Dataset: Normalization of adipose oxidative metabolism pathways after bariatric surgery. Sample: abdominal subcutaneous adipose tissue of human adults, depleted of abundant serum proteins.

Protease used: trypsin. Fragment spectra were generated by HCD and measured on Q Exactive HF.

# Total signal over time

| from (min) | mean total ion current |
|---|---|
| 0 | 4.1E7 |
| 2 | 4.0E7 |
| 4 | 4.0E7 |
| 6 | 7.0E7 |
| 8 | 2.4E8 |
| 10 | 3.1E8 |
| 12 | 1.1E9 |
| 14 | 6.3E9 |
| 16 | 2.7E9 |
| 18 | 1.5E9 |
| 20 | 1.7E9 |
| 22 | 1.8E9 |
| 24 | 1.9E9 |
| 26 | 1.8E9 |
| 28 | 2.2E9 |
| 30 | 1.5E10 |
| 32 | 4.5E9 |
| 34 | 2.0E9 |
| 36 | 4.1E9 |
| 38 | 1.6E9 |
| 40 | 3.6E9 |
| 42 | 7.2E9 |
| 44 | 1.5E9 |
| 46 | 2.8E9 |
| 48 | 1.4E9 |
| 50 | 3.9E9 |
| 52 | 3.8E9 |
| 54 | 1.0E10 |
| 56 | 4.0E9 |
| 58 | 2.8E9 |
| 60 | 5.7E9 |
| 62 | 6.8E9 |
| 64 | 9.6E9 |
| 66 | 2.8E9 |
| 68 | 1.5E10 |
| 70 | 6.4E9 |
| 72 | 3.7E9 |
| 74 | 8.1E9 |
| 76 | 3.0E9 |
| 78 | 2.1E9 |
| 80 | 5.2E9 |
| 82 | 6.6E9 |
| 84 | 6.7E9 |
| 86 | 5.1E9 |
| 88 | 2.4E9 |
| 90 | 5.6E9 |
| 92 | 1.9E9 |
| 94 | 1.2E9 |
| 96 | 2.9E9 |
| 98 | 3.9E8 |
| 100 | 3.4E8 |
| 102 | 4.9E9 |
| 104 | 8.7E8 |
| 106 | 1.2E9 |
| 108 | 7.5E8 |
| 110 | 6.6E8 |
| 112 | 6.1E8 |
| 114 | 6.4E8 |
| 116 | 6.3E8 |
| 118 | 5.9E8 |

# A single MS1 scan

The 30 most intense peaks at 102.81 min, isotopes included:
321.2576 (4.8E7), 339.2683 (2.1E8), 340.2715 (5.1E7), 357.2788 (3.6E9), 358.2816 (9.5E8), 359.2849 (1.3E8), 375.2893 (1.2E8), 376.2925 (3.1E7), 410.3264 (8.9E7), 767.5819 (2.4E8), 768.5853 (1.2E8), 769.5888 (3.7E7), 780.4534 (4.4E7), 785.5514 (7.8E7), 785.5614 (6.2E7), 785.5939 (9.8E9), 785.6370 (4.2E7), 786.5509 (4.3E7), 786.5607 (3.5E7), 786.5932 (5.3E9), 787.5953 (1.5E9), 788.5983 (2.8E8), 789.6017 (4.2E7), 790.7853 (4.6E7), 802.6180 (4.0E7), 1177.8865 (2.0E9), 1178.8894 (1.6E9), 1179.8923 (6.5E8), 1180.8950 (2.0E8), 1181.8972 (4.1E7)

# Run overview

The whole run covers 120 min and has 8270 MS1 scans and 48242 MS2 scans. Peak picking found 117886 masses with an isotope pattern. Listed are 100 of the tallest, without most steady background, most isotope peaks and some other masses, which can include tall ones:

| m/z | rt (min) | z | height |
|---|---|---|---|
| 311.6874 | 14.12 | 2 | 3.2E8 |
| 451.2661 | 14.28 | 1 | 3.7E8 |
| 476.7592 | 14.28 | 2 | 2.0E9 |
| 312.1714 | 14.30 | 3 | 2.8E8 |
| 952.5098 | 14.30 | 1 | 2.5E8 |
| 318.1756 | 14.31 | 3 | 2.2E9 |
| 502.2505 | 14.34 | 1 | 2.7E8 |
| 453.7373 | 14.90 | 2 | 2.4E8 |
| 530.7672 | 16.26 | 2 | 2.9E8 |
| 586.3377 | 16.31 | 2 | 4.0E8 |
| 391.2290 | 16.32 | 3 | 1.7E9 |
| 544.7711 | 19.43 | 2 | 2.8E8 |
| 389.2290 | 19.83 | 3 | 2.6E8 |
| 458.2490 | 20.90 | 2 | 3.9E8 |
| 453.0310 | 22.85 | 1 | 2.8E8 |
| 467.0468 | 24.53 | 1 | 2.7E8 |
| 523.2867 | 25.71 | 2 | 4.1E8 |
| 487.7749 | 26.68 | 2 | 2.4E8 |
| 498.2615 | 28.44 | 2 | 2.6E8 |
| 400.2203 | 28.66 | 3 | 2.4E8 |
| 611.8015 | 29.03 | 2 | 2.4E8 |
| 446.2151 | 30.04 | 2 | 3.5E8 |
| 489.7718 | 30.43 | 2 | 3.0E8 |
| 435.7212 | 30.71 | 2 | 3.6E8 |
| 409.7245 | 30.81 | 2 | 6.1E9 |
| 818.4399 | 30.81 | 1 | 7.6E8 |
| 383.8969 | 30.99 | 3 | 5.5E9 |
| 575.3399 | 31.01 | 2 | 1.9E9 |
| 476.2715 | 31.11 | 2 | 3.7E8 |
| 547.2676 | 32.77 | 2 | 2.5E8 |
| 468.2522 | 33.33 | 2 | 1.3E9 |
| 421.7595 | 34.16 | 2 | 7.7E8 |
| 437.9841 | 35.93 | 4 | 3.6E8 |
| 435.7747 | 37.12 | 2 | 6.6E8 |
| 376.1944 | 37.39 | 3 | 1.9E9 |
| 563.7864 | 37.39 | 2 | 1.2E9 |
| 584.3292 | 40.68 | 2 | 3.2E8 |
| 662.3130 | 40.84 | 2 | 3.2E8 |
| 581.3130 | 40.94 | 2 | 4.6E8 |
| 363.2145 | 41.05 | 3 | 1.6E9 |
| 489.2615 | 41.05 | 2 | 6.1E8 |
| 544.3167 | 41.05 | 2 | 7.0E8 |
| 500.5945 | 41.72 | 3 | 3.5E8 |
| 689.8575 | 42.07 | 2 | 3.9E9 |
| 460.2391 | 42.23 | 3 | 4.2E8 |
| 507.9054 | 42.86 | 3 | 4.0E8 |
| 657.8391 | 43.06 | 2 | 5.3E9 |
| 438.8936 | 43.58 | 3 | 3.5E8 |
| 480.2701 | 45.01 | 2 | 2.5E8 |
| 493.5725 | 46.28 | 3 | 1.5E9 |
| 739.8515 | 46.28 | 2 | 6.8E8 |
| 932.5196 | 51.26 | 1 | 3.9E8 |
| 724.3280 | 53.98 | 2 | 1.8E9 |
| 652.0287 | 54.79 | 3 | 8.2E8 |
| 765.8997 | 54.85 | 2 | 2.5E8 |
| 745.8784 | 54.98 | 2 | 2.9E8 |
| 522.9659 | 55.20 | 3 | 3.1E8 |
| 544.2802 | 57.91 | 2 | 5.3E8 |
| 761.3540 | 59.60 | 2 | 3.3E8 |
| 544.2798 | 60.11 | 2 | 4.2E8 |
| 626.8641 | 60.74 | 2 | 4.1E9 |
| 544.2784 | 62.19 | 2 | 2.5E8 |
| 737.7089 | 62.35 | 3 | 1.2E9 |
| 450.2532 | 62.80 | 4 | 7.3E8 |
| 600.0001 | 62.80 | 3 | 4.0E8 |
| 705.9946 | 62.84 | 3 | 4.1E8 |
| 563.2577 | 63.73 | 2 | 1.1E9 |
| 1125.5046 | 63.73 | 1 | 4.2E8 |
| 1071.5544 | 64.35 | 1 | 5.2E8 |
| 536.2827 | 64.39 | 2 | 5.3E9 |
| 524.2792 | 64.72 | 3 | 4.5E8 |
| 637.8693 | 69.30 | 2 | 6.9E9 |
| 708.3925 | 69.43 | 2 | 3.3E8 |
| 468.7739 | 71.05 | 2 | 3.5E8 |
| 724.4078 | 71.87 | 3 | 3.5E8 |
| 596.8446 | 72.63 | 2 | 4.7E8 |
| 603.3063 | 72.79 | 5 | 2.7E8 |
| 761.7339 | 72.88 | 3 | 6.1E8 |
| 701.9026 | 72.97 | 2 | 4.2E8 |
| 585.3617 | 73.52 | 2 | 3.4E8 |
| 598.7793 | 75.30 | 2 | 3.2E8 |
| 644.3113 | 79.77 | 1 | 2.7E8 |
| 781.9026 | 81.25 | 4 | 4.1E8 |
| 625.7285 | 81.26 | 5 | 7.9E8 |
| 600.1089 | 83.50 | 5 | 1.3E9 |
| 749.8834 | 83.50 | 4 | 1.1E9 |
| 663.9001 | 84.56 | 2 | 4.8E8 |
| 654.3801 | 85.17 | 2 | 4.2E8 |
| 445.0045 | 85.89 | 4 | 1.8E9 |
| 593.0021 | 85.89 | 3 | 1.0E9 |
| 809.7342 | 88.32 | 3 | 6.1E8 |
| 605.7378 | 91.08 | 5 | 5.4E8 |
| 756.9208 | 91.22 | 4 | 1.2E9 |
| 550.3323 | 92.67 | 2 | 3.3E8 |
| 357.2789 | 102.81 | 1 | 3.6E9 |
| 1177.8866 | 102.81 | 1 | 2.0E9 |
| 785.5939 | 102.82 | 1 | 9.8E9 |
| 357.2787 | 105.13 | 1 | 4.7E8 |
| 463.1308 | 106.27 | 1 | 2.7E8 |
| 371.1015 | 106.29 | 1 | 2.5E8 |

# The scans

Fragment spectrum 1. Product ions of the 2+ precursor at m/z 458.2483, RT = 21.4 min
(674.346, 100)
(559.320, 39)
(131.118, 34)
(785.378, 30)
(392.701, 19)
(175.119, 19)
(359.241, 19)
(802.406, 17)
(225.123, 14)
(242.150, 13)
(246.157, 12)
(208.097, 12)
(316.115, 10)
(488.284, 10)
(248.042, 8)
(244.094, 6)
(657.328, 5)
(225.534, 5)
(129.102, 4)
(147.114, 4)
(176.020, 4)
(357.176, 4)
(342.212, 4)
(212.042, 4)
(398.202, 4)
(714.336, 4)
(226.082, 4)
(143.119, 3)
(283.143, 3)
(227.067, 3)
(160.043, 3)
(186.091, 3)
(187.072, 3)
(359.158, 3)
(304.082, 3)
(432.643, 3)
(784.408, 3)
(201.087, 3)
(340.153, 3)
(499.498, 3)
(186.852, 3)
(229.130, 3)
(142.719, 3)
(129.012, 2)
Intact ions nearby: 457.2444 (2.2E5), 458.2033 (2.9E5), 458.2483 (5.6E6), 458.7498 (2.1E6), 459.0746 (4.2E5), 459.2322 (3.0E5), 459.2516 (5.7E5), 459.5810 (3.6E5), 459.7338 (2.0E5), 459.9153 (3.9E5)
Call: LQDAEIAR [0.99]
Annotation:
(674.346, 100) "y6"
(559.320, 39) "y5"
(131.118, 34) "unknown"
(785.378, 30) "y7-NH3"
(392.701, 19) "y7-H2O++"
(175.119, 19) "y1"
(359.241, 19) "y3"
(802.406, 17) "y7"
(225.123, 14) "b2-NH3"
(242.150, 13) "b2"
(246.157, 12) "y2"
(208.097, 12) "unknown"
(316.115, 10) "DAE internal"
(488.284, 10) "y4"
(248.042, 8) "unknown"
(244.094, 6) "QD internal"
(657.328, 5) "y6-NH3"
(225.534, 5) "unknown"
(129.102, 4) "unknown"
(147.114, 4) "unknown"
(176.020, 4) "unknown"
(357.176, 4) "b3"
(342.212, 4) "y3-NH3"
(212.042, 4) "unknown"
(398.202, 4) "unknown"
(714.336, 4) "unknown"
(226.082, 4) "unknown"
(143.119, 3) "unknown"
(283.143, 3) "unknown"
(227.067, 3) "unknown"
(160.043, 3) "unknown"
(186.091, 3) "unknown"
(187.072, 3) "DA internal"
(359.158, 3) "unknown"
(304.082, 3) "unknown"
(432.643, 3) "unknown"
(784.408, 3) "unknown"
(201.087, 3) "AE internal"
(340.153, 3) "b3-NH3"
(499.498, 3) "unknown"
(186.852, 3) "unknown"
(229.130, 3) "y2-NH3"
(142.719, 3) "unknown"
(129.012, 2) "unknown"

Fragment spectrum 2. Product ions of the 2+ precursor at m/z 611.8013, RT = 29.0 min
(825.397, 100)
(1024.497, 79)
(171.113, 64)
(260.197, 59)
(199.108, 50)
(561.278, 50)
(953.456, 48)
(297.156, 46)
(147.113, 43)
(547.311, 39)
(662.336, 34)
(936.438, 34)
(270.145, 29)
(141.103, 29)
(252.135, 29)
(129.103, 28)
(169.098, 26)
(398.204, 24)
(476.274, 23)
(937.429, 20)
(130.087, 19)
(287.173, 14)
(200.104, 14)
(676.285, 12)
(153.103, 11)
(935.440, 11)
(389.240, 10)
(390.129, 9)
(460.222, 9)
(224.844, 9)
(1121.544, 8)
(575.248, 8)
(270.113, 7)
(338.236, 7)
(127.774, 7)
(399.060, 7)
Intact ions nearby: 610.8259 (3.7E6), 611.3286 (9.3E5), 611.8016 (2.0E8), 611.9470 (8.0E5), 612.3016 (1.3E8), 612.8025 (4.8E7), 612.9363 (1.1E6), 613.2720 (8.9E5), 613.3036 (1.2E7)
Call: TPAQYDASELK [0.99]
Annotation:
(825.397, 100) "y7"
(1024.497, 79) "y9"
(171.113, 64) "a2"
(260.197, 59) "y2"
(199.108, 50) "b2"
(561.278, 50) "unknown"
(953.456, 48) "y8"
(297.156, 46) "PAQ internal"
(147.113, 43) "y1"
(547.311, 39) "y5"
(662.336, 34) "y6"
(936.438, 34) "y8-NH3"
(270.145, 29) "b3"
(141.103, 29) "PA-CO internal"
(252.135, 29) "b3-H2O"
(129.103, 28) "y1-H2O"
(169.098, 26) "PA internal"
(398.204, 24) "b4"
(476.274, 23) "y4"
(937.429, 20) "unknown"
(130.087, 19) "y1-NH3"
(287.173, 14) "unknown"
(200.104, 14) "AQ internal"
(676.285, 12) "unknown"
(153.103, 11) "unknown"
(935.440, 11) "y8-H2O"
(389.240, 10) "y3"
(390.129, 9) "unknown"
(460.222, 9) "PAQY internal"
(224.844, 9) "unknown"
(1121.544, 8) "y10"
(575.248, 8) "PAQYD internal"
(270.113, 7) "unknown"
(338.236, 7) "unknown"
(127.774, 7) "unknown"
(399.060, 7) "unknown"

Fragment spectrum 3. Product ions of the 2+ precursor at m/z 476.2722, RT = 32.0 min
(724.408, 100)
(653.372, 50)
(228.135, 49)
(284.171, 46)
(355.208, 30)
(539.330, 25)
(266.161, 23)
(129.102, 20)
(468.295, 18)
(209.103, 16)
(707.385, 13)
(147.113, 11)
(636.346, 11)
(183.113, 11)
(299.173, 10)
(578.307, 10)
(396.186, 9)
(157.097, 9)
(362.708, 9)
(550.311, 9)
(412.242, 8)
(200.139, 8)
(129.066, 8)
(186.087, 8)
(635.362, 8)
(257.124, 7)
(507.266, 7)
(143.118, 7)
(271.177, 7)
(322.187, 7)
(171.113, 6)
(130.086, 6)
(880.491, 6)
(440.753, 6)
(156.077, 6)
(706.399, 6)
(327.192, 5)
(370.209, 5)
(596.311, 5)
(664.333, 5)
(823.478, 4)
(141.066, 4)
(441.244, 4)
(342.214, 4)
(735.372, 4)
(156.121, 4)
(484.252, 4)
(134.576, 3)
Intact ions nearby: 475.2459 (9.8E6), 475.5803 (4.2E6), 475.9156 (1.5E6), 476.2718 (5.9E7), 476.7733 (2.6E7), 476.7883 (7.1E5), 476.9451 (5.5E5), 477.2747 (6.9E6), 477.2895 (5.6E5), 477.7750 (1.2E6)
Call: AGVANALAHK [0.99]
Annotation:
(724.408, 100) "y7"
(653.372, 50) "y6"
(228.135, 49) "b3"
(284.171, 46) "y2"
(355.208, 30) "y3"
(539.330, 25) "y5"
(266.161, 23) "y2-H2O"
(129.102, 20) "y1-H2O"
(468.295, 18) "y4"
(209.103, 16) "AH internal"
(707.385, 13) "y7-NH3"
(147.113, 11) "y1"
(636.346, 11) "y6-NH3"
(183.113, 11) "unknown"
(299.173, 10) "b4"
(578.307, 10) "unknown"
(396.186, 9) "b5-NH3"
(157.097, 9) "GV internal"
(362.708, 9) "y7++"
(550.311, 9) "unknown"
(412.242, 8) "y8++"
(200.139, 8) "a3"
(129.066, 8) "b2"
(186.087, 8) "AN internal"
(635.362, 8) "unknown"
(257.124, 7) "ANA internal"
(507.266, 7) "unknown"
(143.118, 7) "VA-CO internal"
(271.177, 7) "a4"
(322.187, 7) "LAH internal"
(171.113, 6) "VA internal"
(130.086, 6) "y1-NH3"
(880.491, 6) "y9"
(440.753, 6) "y9++"
(156.077, 6) "unknown"
(706.399, 6) "unknown"
(327.192, 5) "y6++"
(370.209, 5) "ANAL internal"
(596.311, 5) "unknown"
(664.333, 5) "unknown"
(823.478, 4) "y8"
(141.066, 4) "unknown"
(441.244, 4) "unknown"
(342.214, 4) "unknown"
(735.372, 4) "unknown"
(156.121, 4) "unknown"
(484.252, 4) "b6"
(134.576, 3) "unknown"

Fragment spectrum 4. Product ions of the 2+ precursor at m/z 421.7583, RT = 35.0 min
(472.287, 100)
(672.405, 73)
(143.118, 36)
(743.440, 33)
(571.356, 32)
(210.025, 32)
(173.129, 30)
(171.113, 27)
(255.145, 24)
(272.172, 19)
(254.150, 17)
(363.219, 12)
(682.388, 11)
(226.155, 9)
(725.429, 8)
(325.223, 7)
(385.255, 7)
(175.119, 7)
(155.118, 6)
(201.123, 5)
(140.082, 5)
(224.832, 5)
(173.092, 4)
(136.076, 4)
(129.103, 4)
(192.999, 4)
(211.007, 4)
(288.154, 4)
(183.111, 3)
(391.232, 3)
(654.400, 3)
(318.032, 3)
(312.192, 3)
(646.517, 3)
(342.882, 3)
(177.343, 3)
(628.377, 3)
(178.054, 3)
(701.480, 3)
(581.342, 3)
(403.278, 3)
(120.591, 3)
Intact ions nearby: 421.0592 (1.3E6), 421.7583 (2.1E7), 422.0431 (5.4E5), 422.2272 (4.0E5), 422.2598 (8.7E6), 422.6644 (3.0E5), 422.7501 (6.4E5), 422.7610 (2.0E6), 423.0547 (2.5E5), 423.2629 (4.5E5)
Call: VATVSLPR [0.99]
Annotation:
(472.287, 100) "y4"
(672.405, 73) "y6"
(143.118, 36) "a2"
(743.440, 33) "y7"
(571.356, 32) "unknown"
(210.025, 32) "unknown"
(173.129, 30) "TV-CO internal"
(171.113, 27) "b2"
(255.145, 24) "y2-NH3"
(272.172, 19) "y2"
(254.150, 17) "b3-H2O"
(363.219, 12) "y7-H2O++"
(682.388, 11) "unknown"
(226.155, 9) "unknown"
(725.429, 8) "y7-H2O"
(325.223, 7) "unknown"
(385.255, 7) "y3"
(175.119, 7) "y1"
(155.118, 6) "unknown"
(201.123, 5) "TV internal"
(140.082, 5) "unknown"
(224.832, 5) "unknown"
(173.092, 4) "AT internal"
(136.076, 4) "unknown"
(129.103, 4) "unknown"
(192.999, 4) "unknown"
(211.007, 4) "unknown"
(288.154, 4) "TVS internal"
(183.111, 3) "TV-H2O internal"
(391.232, 3) "unknown"
(654.400, 3) "y6-H2O"
(318.032, 3) "unknown"
(312.192, 3) "unknown"
(646.517, 3) "unknown"
(342.882, 3) "unknown"
(177.343, 3) "unknown"
(628.377, 3) "unknown"
(178.054, 3) "unknown"
(701.480, 3) "unknown"
(581.342, 3) "unknown"
(403.278, 3) "unknown"
(120.591, 3) "unknown"

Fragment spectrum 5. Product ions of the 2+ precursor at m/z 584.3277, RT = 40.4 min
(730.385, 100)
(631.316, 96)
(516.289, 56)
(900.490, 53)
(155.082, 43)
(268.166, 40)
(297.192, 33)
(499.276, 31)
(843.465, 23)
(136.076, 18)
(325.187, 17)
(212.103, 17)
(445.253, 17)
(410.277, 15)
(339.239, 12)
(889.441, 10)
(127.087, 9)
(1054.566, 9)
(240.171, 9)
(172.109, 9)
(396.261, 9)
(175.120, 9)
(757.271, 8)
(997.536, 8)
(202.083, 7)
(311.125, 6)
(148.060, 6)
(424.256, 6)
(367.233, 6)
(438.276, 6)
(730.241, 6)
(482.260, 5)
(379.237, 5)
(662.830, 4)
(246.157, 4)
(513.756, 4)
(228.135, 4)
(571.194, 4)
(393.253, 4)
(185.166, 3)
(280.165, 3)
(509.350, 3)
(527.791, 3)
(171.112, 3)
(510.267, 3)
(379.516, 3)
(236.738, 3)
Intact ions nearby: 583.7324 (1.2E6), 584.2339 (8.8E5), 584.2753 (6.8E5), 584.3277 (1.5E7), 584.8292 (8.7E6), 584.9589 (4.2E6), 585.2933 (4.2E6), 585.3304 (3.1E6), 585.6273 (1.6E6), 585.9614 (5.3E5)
Call: LGPGLVDAAQAR [0.99]
Annotation:
(730.385, 100) "y7"
(631.316, 96) "y6"
(516.289, 56) "y5"
(900.490, 53) "y9"
(155.082, 43) "GP internal"
(268.166, 40) "b3"
(297.192, 33) "a4"
(499.276, 31) "y10++"
(843.465, 23) "y8"
(136.076, 18) "unknown"
(325.187, 17) "b4"
(212.103, 17) "GPG internal"
(445.253, 17) "y4"
(410.277, 15) "a5"
(339.239, 12) "unknown"
(889.441, 10) "unknown"
(127.087, 9) "GP-CO internal"
(1054.566, 9) "y11"
(240.171, 9) "a3"
(172.109, 9) "unknown"
(396.261, 9) "unknown"
(175.120, 9) "y1"
(757.271, 8) "unknown"
(997.536, 8) "y10"
(202.083, 7) "unknown"
(311.125, 6) "unknown"
(148.060, 6) "unknown"
(424.256, 6) "unknown"
(367.233, 6) "PGLV internal"
(438.276, 6) "b5"
(730.241, 6) "unknown"
(482.260, 5) "PGLVD internal"
(379.237, 5) "unknown"
(662.830, 4) "unknown"
(246.157, 4) "y2"
(513.756, 4) "unknown"
(228.135, 4) "unknown"
(571.194, 4) "unknown"
(393.253, 4) "unknown"
(185.166, 3) "unknown"
(280.165, 3) "unknown"
(509.350, 3) "unknown"
(527.791, 3) "y11++"
(171.112, 3) "b2"
(510.267, 3) "unknown"
(379.516, 3) "unknown"
(236.738, 3) "unknown"

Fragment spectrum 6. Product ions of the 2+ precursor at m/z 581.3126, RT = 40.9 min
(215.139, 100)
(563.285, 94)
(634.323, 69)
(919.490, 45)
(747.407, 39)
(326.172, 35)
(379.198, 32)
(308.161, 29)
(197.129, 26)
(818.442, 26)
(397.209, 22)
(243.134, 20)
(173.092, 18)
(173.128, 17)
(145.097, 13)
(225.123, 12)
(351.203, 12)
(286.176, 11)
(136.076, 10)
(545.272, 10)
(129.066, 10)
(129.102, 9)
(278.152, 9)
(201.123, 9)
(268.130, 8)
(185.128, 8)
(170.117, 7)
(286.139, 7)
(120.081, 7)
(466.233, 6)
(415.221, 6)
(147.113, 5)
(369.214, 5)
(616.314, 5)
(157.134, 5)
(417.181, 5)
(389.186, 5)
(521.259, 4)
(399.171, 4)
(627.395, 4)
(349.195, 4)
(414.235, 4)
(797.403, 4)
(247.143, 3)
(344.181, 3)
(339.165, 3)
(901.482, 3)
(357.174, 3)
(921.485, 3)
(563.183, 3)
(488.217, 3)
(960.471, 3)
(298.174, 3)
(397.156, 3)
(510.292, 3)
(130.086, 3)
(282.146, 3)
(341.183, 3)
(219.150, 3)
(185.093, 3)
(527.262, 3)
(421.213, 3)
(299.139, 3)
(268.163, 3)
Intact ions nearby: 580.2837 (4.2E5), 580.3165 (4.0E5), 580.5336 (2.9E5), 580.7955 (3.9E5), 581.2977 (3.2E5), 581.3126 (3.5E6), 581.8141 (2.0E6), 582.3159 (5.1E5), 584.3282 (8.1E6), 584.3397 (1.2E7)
Call: EITALAPSTMK [0.99]
Annotation:
(215.139, 100) "a2"
(563.285, 94) "y5"
(634.323, 69) "y6"
(919.490, 45) "y9"
(747.407, 39) "y7"
(326.172, 35) "b3-H2O"
(379.198, 32) "y3"
(308.161, 29) "unknown"
(197.129, 26) "unknown"
(818.442, 26) "y8"
(397.209, 22) "b4-H2O"
(243.134, 20) "b2"
(173.092, 18) "TA internal"
(173.128, 17) "unknown"
(145.097, 13) "TA-CO internal"
(225.123, 12) "b2-H2O"
(351.203, 12) "unknown"
(286.176, 11) "ITA internal"
(136.076, 10) "unknown"
(545.272, 10) "y5-H2O"
(129.066, 10) "unknown"
(129.102, 9) "y1-H2O"
(278.152, 9) "y2"
(201.123, 9) "unknown"
(268.130, 8) "PST-H2O internal"
(185.128, 8) "AL internal"
(170.117, 7) "unknown"
(286.139, 7) "PST internal"
(120.081, 7) "unknown"
(466.233, 6) "y4"
(415.221, 6) "b4"
(147.113, 5) "y1"
(369.214, 5) "LAPS internal"
(616.314, 5) "y6-H2O"
(157.134, 5) "AL-CO internal"
(417.181, 5) "PSTM internal"
(389.186, 5) "unknown"
(521.259, 4) "unknown"
(399.171, 4) "unknown"
(627.395, 4) "unknown"
(349.195, 4) "unknown"
(414.235, 4) "unknown"
(797.403, 4) "unknown"
(247.143, 3) "unknown"
(344.181, 3) "b3"
(339.165, 3) "unknown"
(901.482, 3) "y9-H2O"
(357.174, 3) "APST internal"
(921.485, 3) "unknown"
(563.183, 3) "unknown"
(488.217, 3) "unknown"
(960.471, 3) "unknown"
(298.174, 3) "unknown"
(397.156, 3) "unknown"
(510.292, 3) "b5-H2O"
(130.086, 3) "y1-NH3"
(282.146, 3) "y5++"
(341.183, 3) "unknown"
(219.150, 3) "unknown"
(185.093, 3) "PS internal"
(527.262, 3) "unknown"
(421.213, 3) "unknown"
(299.139, 3) "unknown"
(268.163, 3) "unknown"

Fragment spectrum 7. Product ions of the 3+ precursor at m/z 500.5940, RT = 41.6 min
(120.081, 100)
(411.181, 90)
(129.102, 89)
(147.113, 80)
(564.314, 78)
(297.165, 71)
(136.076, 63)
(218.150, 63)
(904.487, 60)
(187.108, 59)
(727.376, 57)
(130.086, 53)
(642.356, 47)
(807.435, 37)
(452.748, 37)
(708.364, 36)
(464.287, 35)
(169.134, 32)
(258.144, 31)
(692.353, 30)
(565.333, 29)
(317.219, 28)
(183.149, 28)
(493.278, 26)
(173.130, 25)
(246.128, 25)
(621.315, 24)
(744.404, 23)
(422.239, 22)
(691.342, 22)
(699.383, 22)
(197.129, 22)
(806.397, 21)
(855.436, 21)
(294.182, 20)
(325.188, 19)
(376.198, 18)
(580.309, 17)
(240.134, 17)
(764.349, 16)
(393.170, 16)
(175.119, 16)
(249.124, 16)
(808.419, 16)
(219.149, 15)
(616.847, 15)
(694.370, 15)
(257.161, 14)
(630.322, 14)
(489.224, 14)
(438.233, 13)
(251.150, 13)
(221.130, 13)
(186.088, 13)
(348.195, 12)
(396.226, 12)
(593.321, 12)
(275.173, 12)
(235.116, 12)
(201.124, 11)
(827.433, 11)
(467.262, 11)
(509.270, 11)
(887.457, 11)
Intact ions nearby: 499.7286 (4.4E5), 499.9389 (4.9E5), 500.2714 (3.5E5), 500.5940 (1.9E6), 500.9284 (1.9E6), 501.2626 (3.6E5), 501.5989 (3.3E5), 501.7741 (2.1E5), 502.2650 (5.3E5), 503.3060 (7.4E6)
Call: C[Carbamidomethyl]LHPLANETFVAK [0.99]
Annotation:
(120.081, 100) "imm F"
(411.181, 90) "b3"
(129.102, 89) "y1-H2O"
(147.113, 80) "y1"
(564.314, 78) "unknown"
(297.165, 71) "unknown"
(136.076, 63) "unknown"
(218.150, 63) "y2"
(904.487, 60) "unknown"
(187.108, 59) "unknown"
(727.376, 57) "unknown"
(130.086, 53) "y1-NH3"
(642.356, 47) "unknown"
(807.435, 37) "unknown"
(452.748, 37) "unknown"
(708.364, 36) "unknown"
(464.287, 35) "y4"
(169.134, 32) "unknown"
(258.144, 31) "unknown"
(692.353, 30) "b6"
(565.333, 29) "y5"
(317.219, 28) "y3"
(183.149, 28) "unknown"
(493.278, 26) "unknown"
(173.130, 25) "unknown"
(246.128, 25) "a2"
(621.315, 24) "b5"
(744.404, 23) "unknown"
(422.239, 22) "unknown"
(691.342, 22) "unknown"
(699.383, 22) "unknown"
(197.129, 22) "unknown"
(806.397, 21) "b7"
(855.436, 21) "unknown"
(294.182, 20) "unknown"
(325.188, 19) "unknown"
(376.198, 18) "unknown"
(580.309, 17) "unknown"
(240.134, 17) "unknown"
(764.349, 16) "unknown"
(393.170, 16) "b3-H2O"
(175.119, 16) "unknown"
(249.124, 16) "unknown"
(808.419, 16) "y7"
(219.149, 15) "unknown"
(616.847, 15) "unknown"
(694.370, 15) "y6"
(257.161, 14) "unknown"
(630.322, 14) "unknown"
(489.224, 14) "unknown"
(438.233, 13) "unknown"
(251.150, 13) "unknown"
(221.130, 13) "unknown"
(186.088, 13) "unknown"
(348.195, 12) "TFV internal"
(396.226, 12) "PLAN internal"
(593.321, 12) "a5"
(275.173, 12) "unknown"
(235.116, 12) "unknown"
(201.124, 11) "y2-NH3"
(827.433, 11) "unknown"
(467.262, 11) "unknown"
(509.270, 11) "unknown"
(887.457, 11) "unknown"

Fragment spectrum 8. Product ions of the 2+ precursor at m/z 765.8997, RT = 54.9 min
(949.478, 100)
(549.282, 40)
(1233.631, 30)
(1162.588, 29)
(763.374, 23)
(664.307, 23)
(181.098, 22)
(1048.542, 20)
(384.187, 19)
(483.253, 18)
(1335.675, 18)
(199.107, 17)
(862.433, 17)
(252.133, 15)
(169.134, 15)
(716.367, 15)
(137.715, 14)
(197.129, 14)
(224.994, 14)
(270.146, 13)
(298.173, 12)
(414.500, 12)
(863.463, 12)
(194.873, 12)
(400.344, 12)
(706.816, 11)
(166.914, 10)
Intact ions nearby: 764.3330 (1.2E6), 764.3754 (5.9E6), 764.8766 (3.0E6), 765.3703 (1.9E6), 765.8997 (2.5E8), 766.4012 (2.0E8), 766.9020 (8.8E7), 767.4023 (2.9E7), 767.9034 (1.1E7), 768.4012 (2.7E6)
Call: VPTANVSVVDLTC[Carbamidomethyl]R [0.99]
Annotation:
(949.478, 100) "y8"
(549.282, 40) "y4"
(1233.631, 30) "y11"
(1162.588, 29) "y10"
(763.374, 23) "y6"
(664.307, 23) "y5"
(181.098, 22) "PT-H2O internal"
(1048.542, 20) "y9"
(384.187, 19) "PTAN internal"
(483.253, 18) "b5"
(1335.675, 18) "unknown"
(199.107, 17) "PT internal"
(862.433, 17) "y7"
(252.133, 15) "PTA-H2O internal"
(169.134, 15) "a2"
(716.367, 15) "y13++"
(137.715, 14) "unknown"
(197.129, 14) "b2"
(224.994, 14) "unknown"
(270.146, 13) "PTA internal"
(298.173, 12) "b3"
(414.500, 12) "unknown"
(863.463, 12) "unknown"
(194.873, 12) "unknown"
(400.344, 12) "unknown"
(706.816, 11) "unknown"
(166.914, 10) "unknown"

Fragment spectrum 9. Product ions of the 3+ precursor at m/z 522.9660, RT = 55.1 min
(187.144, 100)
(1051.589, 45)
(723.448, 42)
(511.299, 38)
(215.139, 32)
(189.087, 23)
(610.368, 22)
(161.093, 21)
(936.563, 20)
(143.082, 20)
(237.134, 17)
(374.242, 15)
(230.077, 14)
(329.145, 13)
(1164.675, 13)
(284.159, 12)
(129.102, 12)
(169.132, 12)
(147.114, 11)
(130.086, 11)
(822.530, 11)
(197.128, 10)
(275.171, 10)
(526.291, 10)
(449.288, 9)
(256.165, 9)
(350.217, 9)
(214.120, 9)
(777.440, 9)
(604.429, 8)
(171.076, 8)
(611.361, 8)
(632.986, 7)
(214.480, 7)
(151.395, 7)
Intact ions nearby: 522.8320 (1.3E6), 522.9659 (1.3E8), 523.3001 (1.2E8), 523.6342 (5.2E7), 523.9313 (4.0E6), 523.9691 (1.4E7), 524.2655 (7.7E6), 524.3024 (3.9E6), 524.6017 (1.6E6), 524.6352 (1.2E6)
Call: STITLDGGVLVHVQK [0.99]
Annotation:
(187.144, 100) "TI-CO internal"
(1051.589, 45) "y10"
(723.448, 42) "y6"
(511.299, 38) "y4"
(215.139, 32) "TI internal"
(189.087, 23) "b2"
(610.368, 22) "y5"
(161.093, 21) "a2"
(936.563, 20) "y9"
(143.082, 20) "unknown"
(237.134, 17) "VH internal"
(374.242, 15) "y3"
(230.077, 14) "DGG internal"
(329.145, 13) "DGGV internal"
(1164.675, 13) "y11"
(284.159, 12) "b3-H2O"
(129.102, 12) "y1-H2O"
(169.132, 12) "unknown"
(147.114, 11) "y1"
(130.086, 11) "y1-NH3"
(822.530, 11) "unknown"
(197.128, 10) "TI-H2O internal"
(275.171, 10) "y2"
(526.291, 10) "unknown"
(449.288, 9) "VLVH internal"
(256.165, 9) "unknown"
(350.217, 9) "LVH internal"
(214.120, 9) "GGV internal"
(777.440, 9) "unknown"
(604.429, 8) "unknown"
(171.076, 8) "b2-H2O"
(611.361, 8) "unknown"
(632.986, 7) "unknown"
(214.480, 7) "unknown"
(151.395, 7) "unknown"

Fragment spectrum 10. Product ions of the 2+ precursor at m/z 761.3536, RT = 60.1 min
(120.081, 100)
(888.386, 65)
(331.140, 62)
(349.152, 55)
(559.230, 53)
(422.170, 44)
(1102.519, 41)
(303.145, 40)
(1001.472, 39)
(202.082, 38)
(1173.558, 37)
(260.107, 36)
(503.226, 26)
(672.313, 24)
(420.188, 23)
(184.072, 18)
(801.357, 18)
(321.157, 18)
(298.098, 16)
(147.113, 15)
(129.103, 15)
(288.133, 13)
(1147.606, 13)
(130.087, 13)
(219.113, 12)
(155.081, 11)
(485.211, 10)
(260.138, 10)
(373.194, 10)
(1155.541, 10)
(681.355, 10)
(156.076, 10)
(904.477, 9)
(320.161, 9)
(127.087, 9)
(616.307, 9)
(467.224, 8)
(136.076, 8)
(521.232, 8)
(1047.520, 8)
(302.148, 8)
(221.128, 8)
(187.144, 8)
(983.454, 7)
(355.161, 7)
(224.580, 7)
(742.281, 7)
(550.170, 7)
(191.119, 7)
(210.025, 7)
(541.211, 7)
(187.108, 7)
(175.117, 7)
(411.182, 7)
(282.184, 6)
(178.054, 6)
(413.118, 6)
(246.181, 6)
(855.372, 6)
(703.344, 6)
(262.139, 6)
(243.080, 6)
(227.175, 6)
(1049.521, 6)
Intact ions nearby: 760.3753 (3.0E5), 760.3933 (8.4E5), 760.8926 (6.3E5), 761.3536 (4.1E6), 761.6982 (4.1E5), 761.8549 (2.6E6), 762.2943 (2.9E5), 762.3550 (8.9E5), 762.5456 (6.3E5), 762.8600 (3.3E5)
Call: GTFSQLSELHC[Carbamidomethyl]DK [0.99]
Annotation:
(120.081, 100) "imm F"
(888.386, 65) "y7"
(331.140, 62) "unknown"
(349.152, 55) "unknown"
(559.230, 53) "y4"
(422.170, 44) "y3"
(1102.519, 41) "unknown"
(303.145, 40) "unknown"
(1001.472, 39) "y8"
(202.082, 38) "unknown"
(1173.558, 37) "unknown"
(260.107, 36) "unknown"
(503.226, 26) "b5-H2O"
(672.313, 24) "y5"
(420.188, 23) "unknown"
(184.072, 18) "unknown"
(801.357, 18) "y6"
(321.157, 18) "unknown"
(298.098, 16) "unknown"
(147.113, 15) "y1"
(129.103, 15) "y1-H2O"
(288.133, 13) "b3-H2O"
(1147.606, 13) "unknown"
(130.087, 13) "y1-NH3"
(219.113, 12) "unknown"
(155.081, 11) "unknown"
(485.211, 10) "unknown"
(260.138, 10) "unknown"
(373.194, 10) "unknown"
(1155.541, 10) "unknown"
(681.355, 10) "unknown"
(156.076, 10) "unknown"
(904.477, 9) "unknown"
(320.161, 9) "unknown"
(127.087, 9) "unknown"
(616.307, 9) "b6-H2O"
(467.224, 8) "SELH internal"
(136.076, 8) "unknown"
(521.232, 8) "b5"
(1047.520, 8) "unknown"
(302.148, 8) "unknown"
(221.128, 8) "unknown"
(187.144, 8) "unknown"
(983.454, 7) "y8-H2O"
(355.161, 7) "unknown"
(224.580, 7) "unknown"
(742.281, 7) "unknown"
(550.170, 7) "unknown"
(191.119, 7) "unknown"
(210.025, 7) "unknown"
(541.211, 7) "unknown"
(187.108, 7) "unknown"
(175.117, 7) "unknown"
(411.182, 7) "LHC[Carbamidomethyl] internal"
(282.184, 6) "unknown"
(178.054, 6) "unknown"
(413.118, 6) "unknown"
(246.181, 6) "unknown"
(855.372, 6) "unknown"
(703.344, 6) "b7-H2O"
(262.139, 6) "y2"
(243.080, 6) "unknown"
(227.175, 6) "unknown"
(1049.521, 6) "unknown"

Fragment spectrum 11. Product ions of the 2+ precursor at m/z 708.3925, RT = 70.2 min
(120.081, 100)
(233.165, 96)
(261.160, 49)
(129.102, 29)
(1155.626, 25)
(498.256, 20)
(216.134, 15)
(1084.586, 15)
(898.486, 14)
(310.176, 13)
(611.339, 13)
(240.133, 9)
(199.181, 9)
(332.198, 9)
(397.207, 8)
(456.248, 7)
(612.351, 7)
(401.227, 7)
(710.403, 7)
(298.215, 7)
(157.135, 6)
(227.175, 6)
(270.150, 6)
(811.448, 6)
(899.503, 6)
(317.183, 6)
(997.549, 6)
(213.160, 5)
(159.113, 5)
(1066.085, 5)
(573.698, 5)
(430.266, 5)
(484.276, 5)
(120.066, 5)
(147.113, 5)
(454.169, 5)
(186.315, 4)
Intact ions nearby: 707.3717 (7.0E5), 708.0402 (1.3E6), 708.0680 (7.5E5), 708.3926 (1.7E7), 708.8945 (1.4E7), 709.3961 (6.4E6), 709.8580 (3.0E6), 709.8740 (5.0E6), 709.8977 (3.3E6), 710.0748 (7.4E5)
Call: FLASVSTVLTSKY [0.99]
Annotation:
(120.081, 100) "imm F"
(233.165, 96) "a2"
(261.160, 49) "b2"
(129.102, 29) "unknown"
(1155.626, 25) "y11"
(498.256, 20) "y4"
(216.134, 15) "SK internal"
(1084.586, 15) "y10"
(898.486, 14) "y8"
(310.176, 13) "y2"
(611.339, 13) "y5"
(240.133, 9) "unknown"
(199.181, 9) "unknown"
(332.198, 9) "b3"
(397.207, 8) "y3"
(456.248, 7) "unknown"
(612.351, 7) "unknown"
(401.227, 7) "unknown"
(710.403, 7) "y6"
(298.215, 7) "unknown"
(157.135, 6) "unknown"
(227.175, 6) "unknown"
(270.150, 6) "unknown"
(811.448, 6) "y7"
(899.503, 6) "unknown"
(317.183, 6) "TSK internal"
(997.549, 6) "y9"
(213.160, 5) "VL internal"
(159.113, 5) "unknown"
(1066.085, 5) "unknown"
(573.698, 5) "unknown"
(430.266, 5) "LTSK internal"
(484.276, 5) "unknown"
(120.066, 5) "unknown"
(147.113, 5) "unknown"
(454.169, 5) "unknown"
(186.315, 4) "unknown"

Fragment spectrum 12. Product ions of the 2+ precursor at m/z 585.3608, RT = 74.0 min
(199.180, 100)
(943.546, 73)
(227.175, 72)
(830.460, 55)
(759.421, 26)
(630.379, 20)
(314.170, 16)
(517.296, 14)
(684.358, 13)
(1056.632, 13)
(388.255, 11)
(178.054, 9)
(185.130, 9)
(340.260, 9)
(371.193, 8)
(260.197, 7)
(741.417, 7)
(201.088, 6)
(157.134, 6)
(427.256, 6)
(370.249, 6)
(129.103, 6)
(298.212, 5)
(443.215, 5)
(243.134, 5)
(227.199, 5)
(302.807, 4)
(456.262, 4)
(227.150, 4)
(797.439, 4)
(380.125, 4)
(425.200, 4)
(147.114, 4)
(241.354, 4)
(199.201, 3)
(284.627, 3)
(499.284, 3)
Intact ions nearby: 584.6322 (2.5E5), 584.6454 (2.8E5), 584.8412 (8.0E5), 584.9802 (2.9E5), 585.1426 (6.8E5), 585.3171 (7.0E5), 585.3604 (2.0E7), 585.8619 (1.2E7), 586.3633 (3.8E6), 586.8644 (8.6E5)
Call: ILLAELEQLK [0.99]
Annotation:
(199.180, 100) "a2"
(943.546, 73) "y8"
(227.175, 72) "b2"
(830.460, 55) "y7"
(759.421, 26) "y6"
(630.379, 20) "y5"
(314.170, 16) "LAE internal"
(517.296, 14) "y4"
(684.358, 13) "unknown"
(1056.632, 13) "y9"
(388.255, 11) "y3"
(178.054, 9) "unknown"
(185.130, 9) "LA internal"
(340.260, 9) "b3"
(371.193, 8) "LEQ internal"
(260.197, 7) "y2"
(741.417, 7) "y6-H2O"
(201.088, 6) "AE internal"
(157.134, 6) "LA-CO internal"
(427.256, 6) "LLAE internal"
(370.249, 6) "unknown"
(129.103, 6) "y1-H2O"
(298.212, 5) "LLA internal"
(443.215, 5) "AELE internal"
(243.134, 5) "EL internal"
(227.199, 5) "unknown"
(302.807, 4) "unknown"
(456.262, 4) "unknown"
(227.150, 4) "unknown"
(797.439, 4) "unknown"
(380.125, 4) "unknown"
(425.200, 4) "unknown"
(147.114, 4) "y1"
(241.354, 4) "unknown"
(199.201, 3) "unknown"
(284.627, 3) "unknown"
(499.284, 3) "y4-H2O"

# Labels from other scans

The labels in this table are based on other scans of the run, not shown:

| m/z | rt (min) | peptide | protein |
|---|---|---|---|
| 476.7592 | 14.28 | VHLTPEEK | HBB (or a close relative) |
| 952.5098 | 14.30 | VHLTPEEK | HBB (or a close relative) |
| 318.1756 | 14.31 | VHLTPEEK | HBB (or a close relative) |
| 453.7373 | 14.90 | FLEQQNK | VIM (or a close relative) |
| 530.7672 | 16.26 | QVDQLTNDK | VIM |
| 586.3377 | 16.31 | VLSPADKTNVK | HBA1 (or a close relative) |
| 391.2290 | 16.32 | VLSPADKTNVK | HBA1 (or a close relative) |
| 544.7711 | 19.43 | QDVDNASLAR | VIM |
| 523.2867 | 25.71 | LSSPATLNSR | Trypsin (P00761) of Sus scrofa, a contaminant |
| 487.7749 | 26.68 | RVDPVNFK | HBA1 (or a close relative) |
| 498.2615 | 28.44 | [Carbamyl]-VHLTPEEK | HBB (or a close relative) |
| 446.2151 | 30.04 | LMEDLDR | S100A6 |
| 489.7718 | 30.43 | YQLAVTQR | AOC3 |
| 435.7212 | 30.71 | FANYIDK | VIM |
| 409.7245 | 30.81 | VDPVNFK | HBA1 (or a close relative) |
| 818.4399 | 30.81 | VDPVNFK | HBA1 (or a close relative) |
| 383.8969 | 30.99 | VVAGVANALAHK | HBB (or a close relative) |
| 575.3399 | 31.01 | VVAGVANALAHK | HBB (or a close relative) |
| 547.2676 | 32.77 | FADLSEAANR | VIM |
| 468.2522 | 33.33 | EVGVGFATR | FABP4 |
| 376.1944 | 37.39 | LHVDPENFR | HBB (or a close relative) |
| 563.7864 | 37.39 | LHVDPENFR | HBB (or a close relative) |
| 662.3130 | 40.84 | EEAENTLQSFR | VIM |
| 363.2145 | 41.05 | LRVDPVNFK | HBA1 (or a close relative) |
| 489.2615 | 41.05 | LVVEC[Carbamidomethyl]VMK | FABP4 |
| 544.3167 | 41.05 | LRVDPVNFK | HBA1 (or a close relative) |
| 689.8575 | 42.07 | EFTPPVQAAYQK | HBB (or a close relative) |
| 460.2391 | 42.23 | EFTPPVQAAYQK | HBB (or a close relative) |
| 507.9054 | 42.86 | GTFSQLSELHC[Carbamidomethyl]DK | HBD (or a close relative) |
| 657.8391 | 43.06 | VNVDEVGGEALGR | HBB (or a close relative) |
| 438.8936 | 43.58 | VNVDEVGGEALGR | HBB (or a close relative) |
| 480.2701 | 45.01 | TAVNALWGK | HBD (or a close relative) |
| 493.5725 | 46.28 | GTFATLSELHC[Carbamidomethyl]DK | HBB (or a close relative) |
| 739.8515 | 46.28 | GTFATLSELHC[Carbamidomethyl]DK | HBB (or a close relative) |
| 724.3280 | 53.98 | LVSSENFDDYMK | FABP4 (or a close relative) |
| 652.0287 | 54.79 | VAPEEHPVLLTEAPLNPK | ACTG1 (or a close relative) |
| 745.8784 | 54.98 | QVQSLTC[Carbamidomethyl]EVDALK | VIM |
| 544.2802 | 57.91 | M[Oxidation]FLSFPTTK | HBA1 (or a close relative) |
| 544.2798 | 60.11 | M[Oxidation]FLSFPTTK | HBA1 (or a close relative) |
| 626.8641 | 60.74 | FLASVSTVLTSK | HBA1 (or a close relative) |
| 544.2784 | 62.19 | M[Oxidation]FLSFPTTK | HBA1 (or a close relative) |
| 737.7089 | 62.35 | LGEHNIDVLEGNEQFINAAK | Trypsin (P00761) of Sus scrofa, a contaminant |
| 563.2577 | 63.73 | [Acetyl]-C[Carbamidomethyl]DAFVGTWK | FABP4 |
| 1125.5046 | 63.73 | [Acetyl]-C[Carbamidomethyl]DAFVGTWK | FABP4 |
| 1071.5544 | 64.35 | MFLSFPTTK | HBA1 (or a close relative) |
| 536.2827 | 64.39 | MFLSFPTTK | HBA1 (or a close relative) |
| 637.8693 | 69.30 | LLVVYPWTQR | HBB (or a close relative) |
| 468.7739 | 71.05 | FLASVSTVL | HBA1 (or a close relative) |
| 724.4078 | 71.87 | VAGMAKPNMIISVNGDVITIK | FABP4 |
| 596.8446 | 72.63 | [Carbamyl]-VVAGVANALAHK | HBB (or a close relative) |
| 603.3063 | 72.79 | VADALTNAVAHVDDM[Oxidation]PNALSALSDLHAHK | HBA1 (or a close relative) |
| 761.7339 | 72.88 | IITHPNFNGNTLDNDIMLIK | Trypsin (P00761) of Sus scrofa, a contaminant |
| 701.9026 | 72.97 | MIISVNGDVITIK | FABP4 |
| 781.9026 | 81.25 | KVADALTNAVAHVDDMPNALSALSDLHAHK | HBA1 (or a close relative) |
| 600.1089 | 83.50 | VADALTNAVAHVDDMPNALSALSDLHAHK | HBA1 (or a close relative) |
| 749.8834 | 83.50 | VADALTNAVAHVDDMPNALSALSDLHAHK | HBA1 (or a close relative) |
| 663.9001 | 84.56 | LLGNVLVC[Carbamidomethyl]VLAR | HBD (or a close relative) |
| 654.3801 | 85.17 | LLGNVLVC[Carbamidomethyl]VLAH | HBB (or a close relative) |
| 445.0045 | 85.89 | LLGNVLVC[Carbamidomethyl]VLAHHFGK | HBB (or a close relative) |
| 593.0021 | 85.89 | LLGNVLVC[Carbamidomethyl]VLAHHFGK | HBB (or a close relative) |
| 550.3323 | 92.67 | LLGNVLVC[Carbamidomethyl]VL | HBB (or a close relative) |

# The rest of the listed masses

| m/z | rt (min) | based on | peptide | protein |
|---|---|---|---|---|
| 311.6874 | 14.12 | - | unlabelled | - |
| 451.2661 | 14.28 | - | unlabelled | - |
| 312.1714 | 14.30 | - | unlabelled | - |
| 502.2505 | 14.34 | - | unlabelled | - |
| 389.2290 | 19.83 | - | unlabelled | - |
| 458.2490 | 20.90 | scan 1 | LQDAEIAR | S100A6 |
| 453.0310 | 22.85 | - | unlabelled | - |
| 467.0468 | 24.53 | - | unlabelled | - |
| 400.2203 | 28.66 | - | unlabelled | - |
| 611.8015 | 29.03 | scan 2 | TPAQYDASELK | ANXA2 (or a close relative) |
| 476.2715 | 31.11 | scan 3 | AGVANALAHK | HBB (or a close relative) |
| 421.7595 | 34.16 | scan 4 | VATVSLPR | Trypsin (P00761) of Sus scrofa, a contaminant |
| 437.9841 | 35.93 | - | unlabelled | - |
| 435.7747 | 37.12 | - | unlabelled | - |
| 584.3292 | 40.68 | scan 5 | LGPGLVDAAQAR | AOC3 |
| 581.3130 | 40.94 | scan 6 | EITALAPSTMK | ACTG1 (or a close relative) |
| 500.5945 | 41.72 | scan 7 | C[Carbamidomethyl]LHPLANETFVAK | FHL1 (or a close relative) |
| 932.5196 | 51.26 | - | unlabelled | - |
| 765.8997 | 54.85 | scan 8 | VPTANVSVVDLTC[Carbamidomethyl]R | GAPDH |
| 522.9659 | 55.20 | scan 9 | STITLDGGVLVHVQK | FABP4 |
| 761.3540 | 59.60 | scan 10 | GTFSQLSELHC[Carbamidomethyl]DK | HBD (or a close relative) |
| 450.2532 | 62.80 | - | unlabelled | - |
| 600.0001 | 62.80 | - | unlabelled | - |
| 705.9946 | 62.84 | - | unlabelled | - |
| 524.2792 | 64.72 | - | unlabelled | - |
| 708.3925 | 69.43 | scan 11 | FLASVSTVLTSKY | HBA1 (or a close relative) |
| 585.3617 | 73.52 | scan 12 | ILLAELEQLK | VIM |
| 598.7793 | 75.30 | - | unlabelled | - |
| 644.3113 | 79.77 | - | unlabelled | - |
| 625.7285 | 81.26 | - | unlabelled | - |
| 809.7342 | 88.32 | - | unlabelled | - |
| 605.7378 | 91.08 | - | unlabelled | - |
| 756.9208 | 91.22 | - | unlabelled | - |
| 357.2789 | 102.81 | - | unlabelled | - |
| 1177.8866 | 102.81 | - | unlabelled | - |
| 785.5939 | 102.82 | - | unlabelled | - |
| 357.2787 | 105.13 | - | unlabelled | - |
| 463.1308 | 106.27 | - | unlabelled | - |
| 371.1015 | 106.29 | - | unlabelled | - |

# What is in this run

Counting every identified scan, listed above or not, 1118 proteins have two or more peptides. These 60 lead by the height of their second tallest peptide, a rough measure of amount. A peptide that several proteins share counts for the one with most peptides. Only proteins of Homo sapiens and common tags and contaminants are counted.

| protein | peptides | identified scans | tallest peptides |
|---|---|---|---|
| Hemoglobin subunit beta (HBB, P68871) | 82 | 1460 | 6.9E9 5.5E9 5.3E9 |
| Hemoglobin subunit alpha (HBA1, P69905) | 110 | 1669 | 6.1E9 5.3E9 4.1E9 |
| Fatty acid-binding protein, adipocyte (FABP4, P15090) | 24 | 631 | 1.8E9 1.3E9 1.1E9 |
| Trypsin (P00761, Sus scrofa), a common contaminant | 15 | 95 | 1.2E9 7.7E8 6.1E8 |
| Actin, cytoplasmic 2 (ACTG1, P63261) | 36 | 346 | 8.2E8 4.6E8 3.0E8 |
| Hemoglobin subunit delta (HBD, P02042) | 13 | 155 | 4.8E8 4.0E8 3.0E8 |
| Protein S100-A6 (S100A6, P06703) | 6 | 35 | 3.9E8 3.5E8 2.0E8 |
| Vimentin (VIM, P08670) | 69 | 493 | 3.6E8 3.4E8 3.2E8 |
| Amine oxidase [copper-containing] 3 (AOC3, Q16853) | 47 | 365 | 3.2E8 3.0E8 1.9E8 |
| Annexin A2 (ANXA2, P07355) | 38 | 220 | 2.5E8 2.4E8 1.7E8 |
| Alpha-crystallin B chain (CRYAB, P02511) | 33 | 220 | 2.1E8 2.1E8 2.1E8 |
| Glyceraldehyde-3-phosphate dehydrogenase (GAPDH, P04406) | 25 | 145 | 2.5E8 2.1E8 9.2E7 |
| Galectin-1 (LGALS1, P09382) | 11 | 95 | 2.3E8 2.1E8 2.0E8 |
| Isoform 1 of Four and a half LIM domains protein 1 (FHL1, Q13642-1) (or a close relative) | 28 | 193 | 3.5E8 1.7E8 1.7E8 |
| Calmodulin-1 (CALM1, P0DP23) | 15 | 103 | 2.1E8 1.7E8 1.6E8 |
| Glycerol-3-phosphate dehydrogenase [NAD(+)], cytoplasmic (GPD1, P21695) | 34 | 275 | 1.8E8 1.5E8 1.3E8 |
| Carbonic anhydrase 1 (CA1, P00915) | 17 | 97 | 1.4E8 1.3E8 8.4E7 |
| L-lactate dehydrogenase B chain (LDHB, P07195) | 20 | 83 | 1.5E8 1.3E8 1.1E8 |
| Annexin A5 (ANXA5, P08758) | 31 | 122 | 1.6E8 1.2E8 1.1E8 |
| Caveolae-associated protein 1 (CAVIN1, Q6NZI2) | 22 | 160 | 1.8E8 1.1E8 1.1E8 |
| All-trans-retinol dehydrogenase [NAD(+)] ADH1B (ADH1B, P00325) | 29 | 148 | 1.1E8 1.1E8 1.1E8 |
| Peroxiredoxin-2 (PRDX2, P32119) | 14 | 79 | 1.2E8 1.1E8 8.3E7 |
| Tubulin beta chain (TUBB, P07437) | 30 | 164 | 1.2E8 1.0E8 4.5E7 |
| Caveolin-1 (CAV1, Q03135) | 13 | 74 | 1.7E8 9.3E7 7.8E7 |
| Transketolase (TKT, P29401) | 38 | 195 | 9.0E7 9.0E7 7.0E7 |
| 14-3-3 protein gamma (YWHAG, P61981) | 16 | 77 | 1.3E8 9.0E7 6.4E7 |
| Peptidyl-prolyl cis-trans isomerase A (PPIA, P62937) | 12 | 87 | 1.4E8 8.7E7 6.9E7 |
| Fructose-bisphosphate aldolase A (ALDOA, P04075) | 35 | 125 | 9.6E7 8.2E7 7.2E7 |
| Lumican (LUM, P51884) | 15 | 89 | 9.1E7 8.1E7 7.0E7 |
| Platelet glycoprotein 4 (CD36, P16671) | 18 | 84 | 8.9E7 7.8E7 6.2E7 |
| Peroxiredoxin-1 (PRDX1, Q06830) | 16 | 53 | 1.6E8 7.4E7 6.5E7 |
| Annexin A1 (ANXA1, P04083) | 32 | 139 | 1.2E8 7.3E7 6.9E7 |
| 14-3-3 protein zeta/delta (YWHAZ, P63104) | 14 | 69 | 1.2E8 7.2E7 6.0E7 |
| Heat shock protein beta-6 (HSPB6, O14558) | 13 | 50 | 8.1E7 6.8E7 4.0E7 |
| Adipogenesis regulatory factor (ADIRF, Q15847) | 10 | 30 | 1.9E8 6.8E7 4.4E7 |
| Alpha-enolase (ENO1, P06733) | 26 | 103 | 8.1E7 6.5E7 4.5E7 |
| Catalase (CAT, P04040) | 41 | 167 | 6.5E7 6.4E7 5.1E7 |
| EH domain-containing protein 2 (EHD2, Q9NZN4) | 45 | 207 | 1.3E8 6.3E7 5.2E7 |
| L-lactate dehydrogenase A chain (LDHA, P00338) | 19 | 69 | 7.1E7 6.3E7 5.3E7 |
| 14-3-3 protein epsilon (YWHAE, P62258) | 21 | 110 | 1.1E8 6.2E7 5.7E7 |
| Profilin-1 (PFN1, P07737) | 10 | 44 | 8.8E7 6.1E7 5.8E7 |
| Aldehyde dehydrogenase, mitochondrial (ALDH2, P05091) | 32 | 135 | 7.0E7 6.0E7 5.9E7 |
| Heat shock protein beta-1 (HSPB1, P04792) | 14 | 57 | 6.5E7 6.0E7 4.1E7 |
| Fatty acid-binding protein 5 (FABP5, Q01469) | 16 | 70 | 1.1E8 5.9E7 5.4E7 |
| Prosaposin (PSAP, P07602) | 18 | 51 | 6.2E7 5.8E7 5.6E7 |
| Malate dehydrogenase, cytoplasmic (MDH1, P40925) | 18 | 63 | 6.5E7 5.7E7 5.7E7 |
| Liver carboxylesterase 1 (CES1, P23141) | 42 | 169 | 7.3E7 5.6E7 5.4E7 |
| Tubulin alpha-1A chain (TUBA1A, Q71U36) (or a close relative) | 30 | 141 | 6.0E7 5.6E7 5.4E7 |
| Phosphatidylethanolamine-binding protein 1 (PEBP1, P30086) | 13 | 59 | 7.6E7 5.6E7 5.2E7 |
| Peroxiredoxin-6 (PRDX6, P30041) | 20 | 93 | 5.9E7 5.4E7 5.1E7 |
| Superoxide dismutase [Cu-Zn] (SOD1, P00441) | 7 | 29 | 1.0E8 5.3E7 3.7E7 |
| Elongation factor 1-alpha 1 (EEF1A1, P68104) (or a close relative) | 20 | 59 | 5.9E7 5.1E7 4.1E7 |
| Protein S100-A11 (S100A11, P31949) | 7 | 26 | 7.2E7 5.0E7 4.1E7 |
| Protein S100-A4 (S100A4, P26447) | 7 | 24 | 1.0E8 5.0E7 3.4E7 |
| Hemopexin (HPX, P02790) | 23 | 107 | 6.4E7 4.8E7 4.6E7 |
| Thymosin beta-4 (TMSB4X, P62328) | 6 | 43 | 1.4E8 4.8E7 2.8E7 |
| Triosephosphate isomerase (TPI1, P60174) | 19 | 80 | 5.1E7 4.7E7 4.5E7 |
| Tropomyosin alpha-4 chain (TPM4, P67936) | 21 | 61 | 5.0E7 4.5E7 4.5E7 |
| Decorin (DCN, P07585) | 19 | 62 | 5.5E7 4.4E7 3.3E7 |
| Glutathione S-transferase P (GSTP1, P09211) | 14 | 48 | 6.7E7 4.4E7 3.8E7 |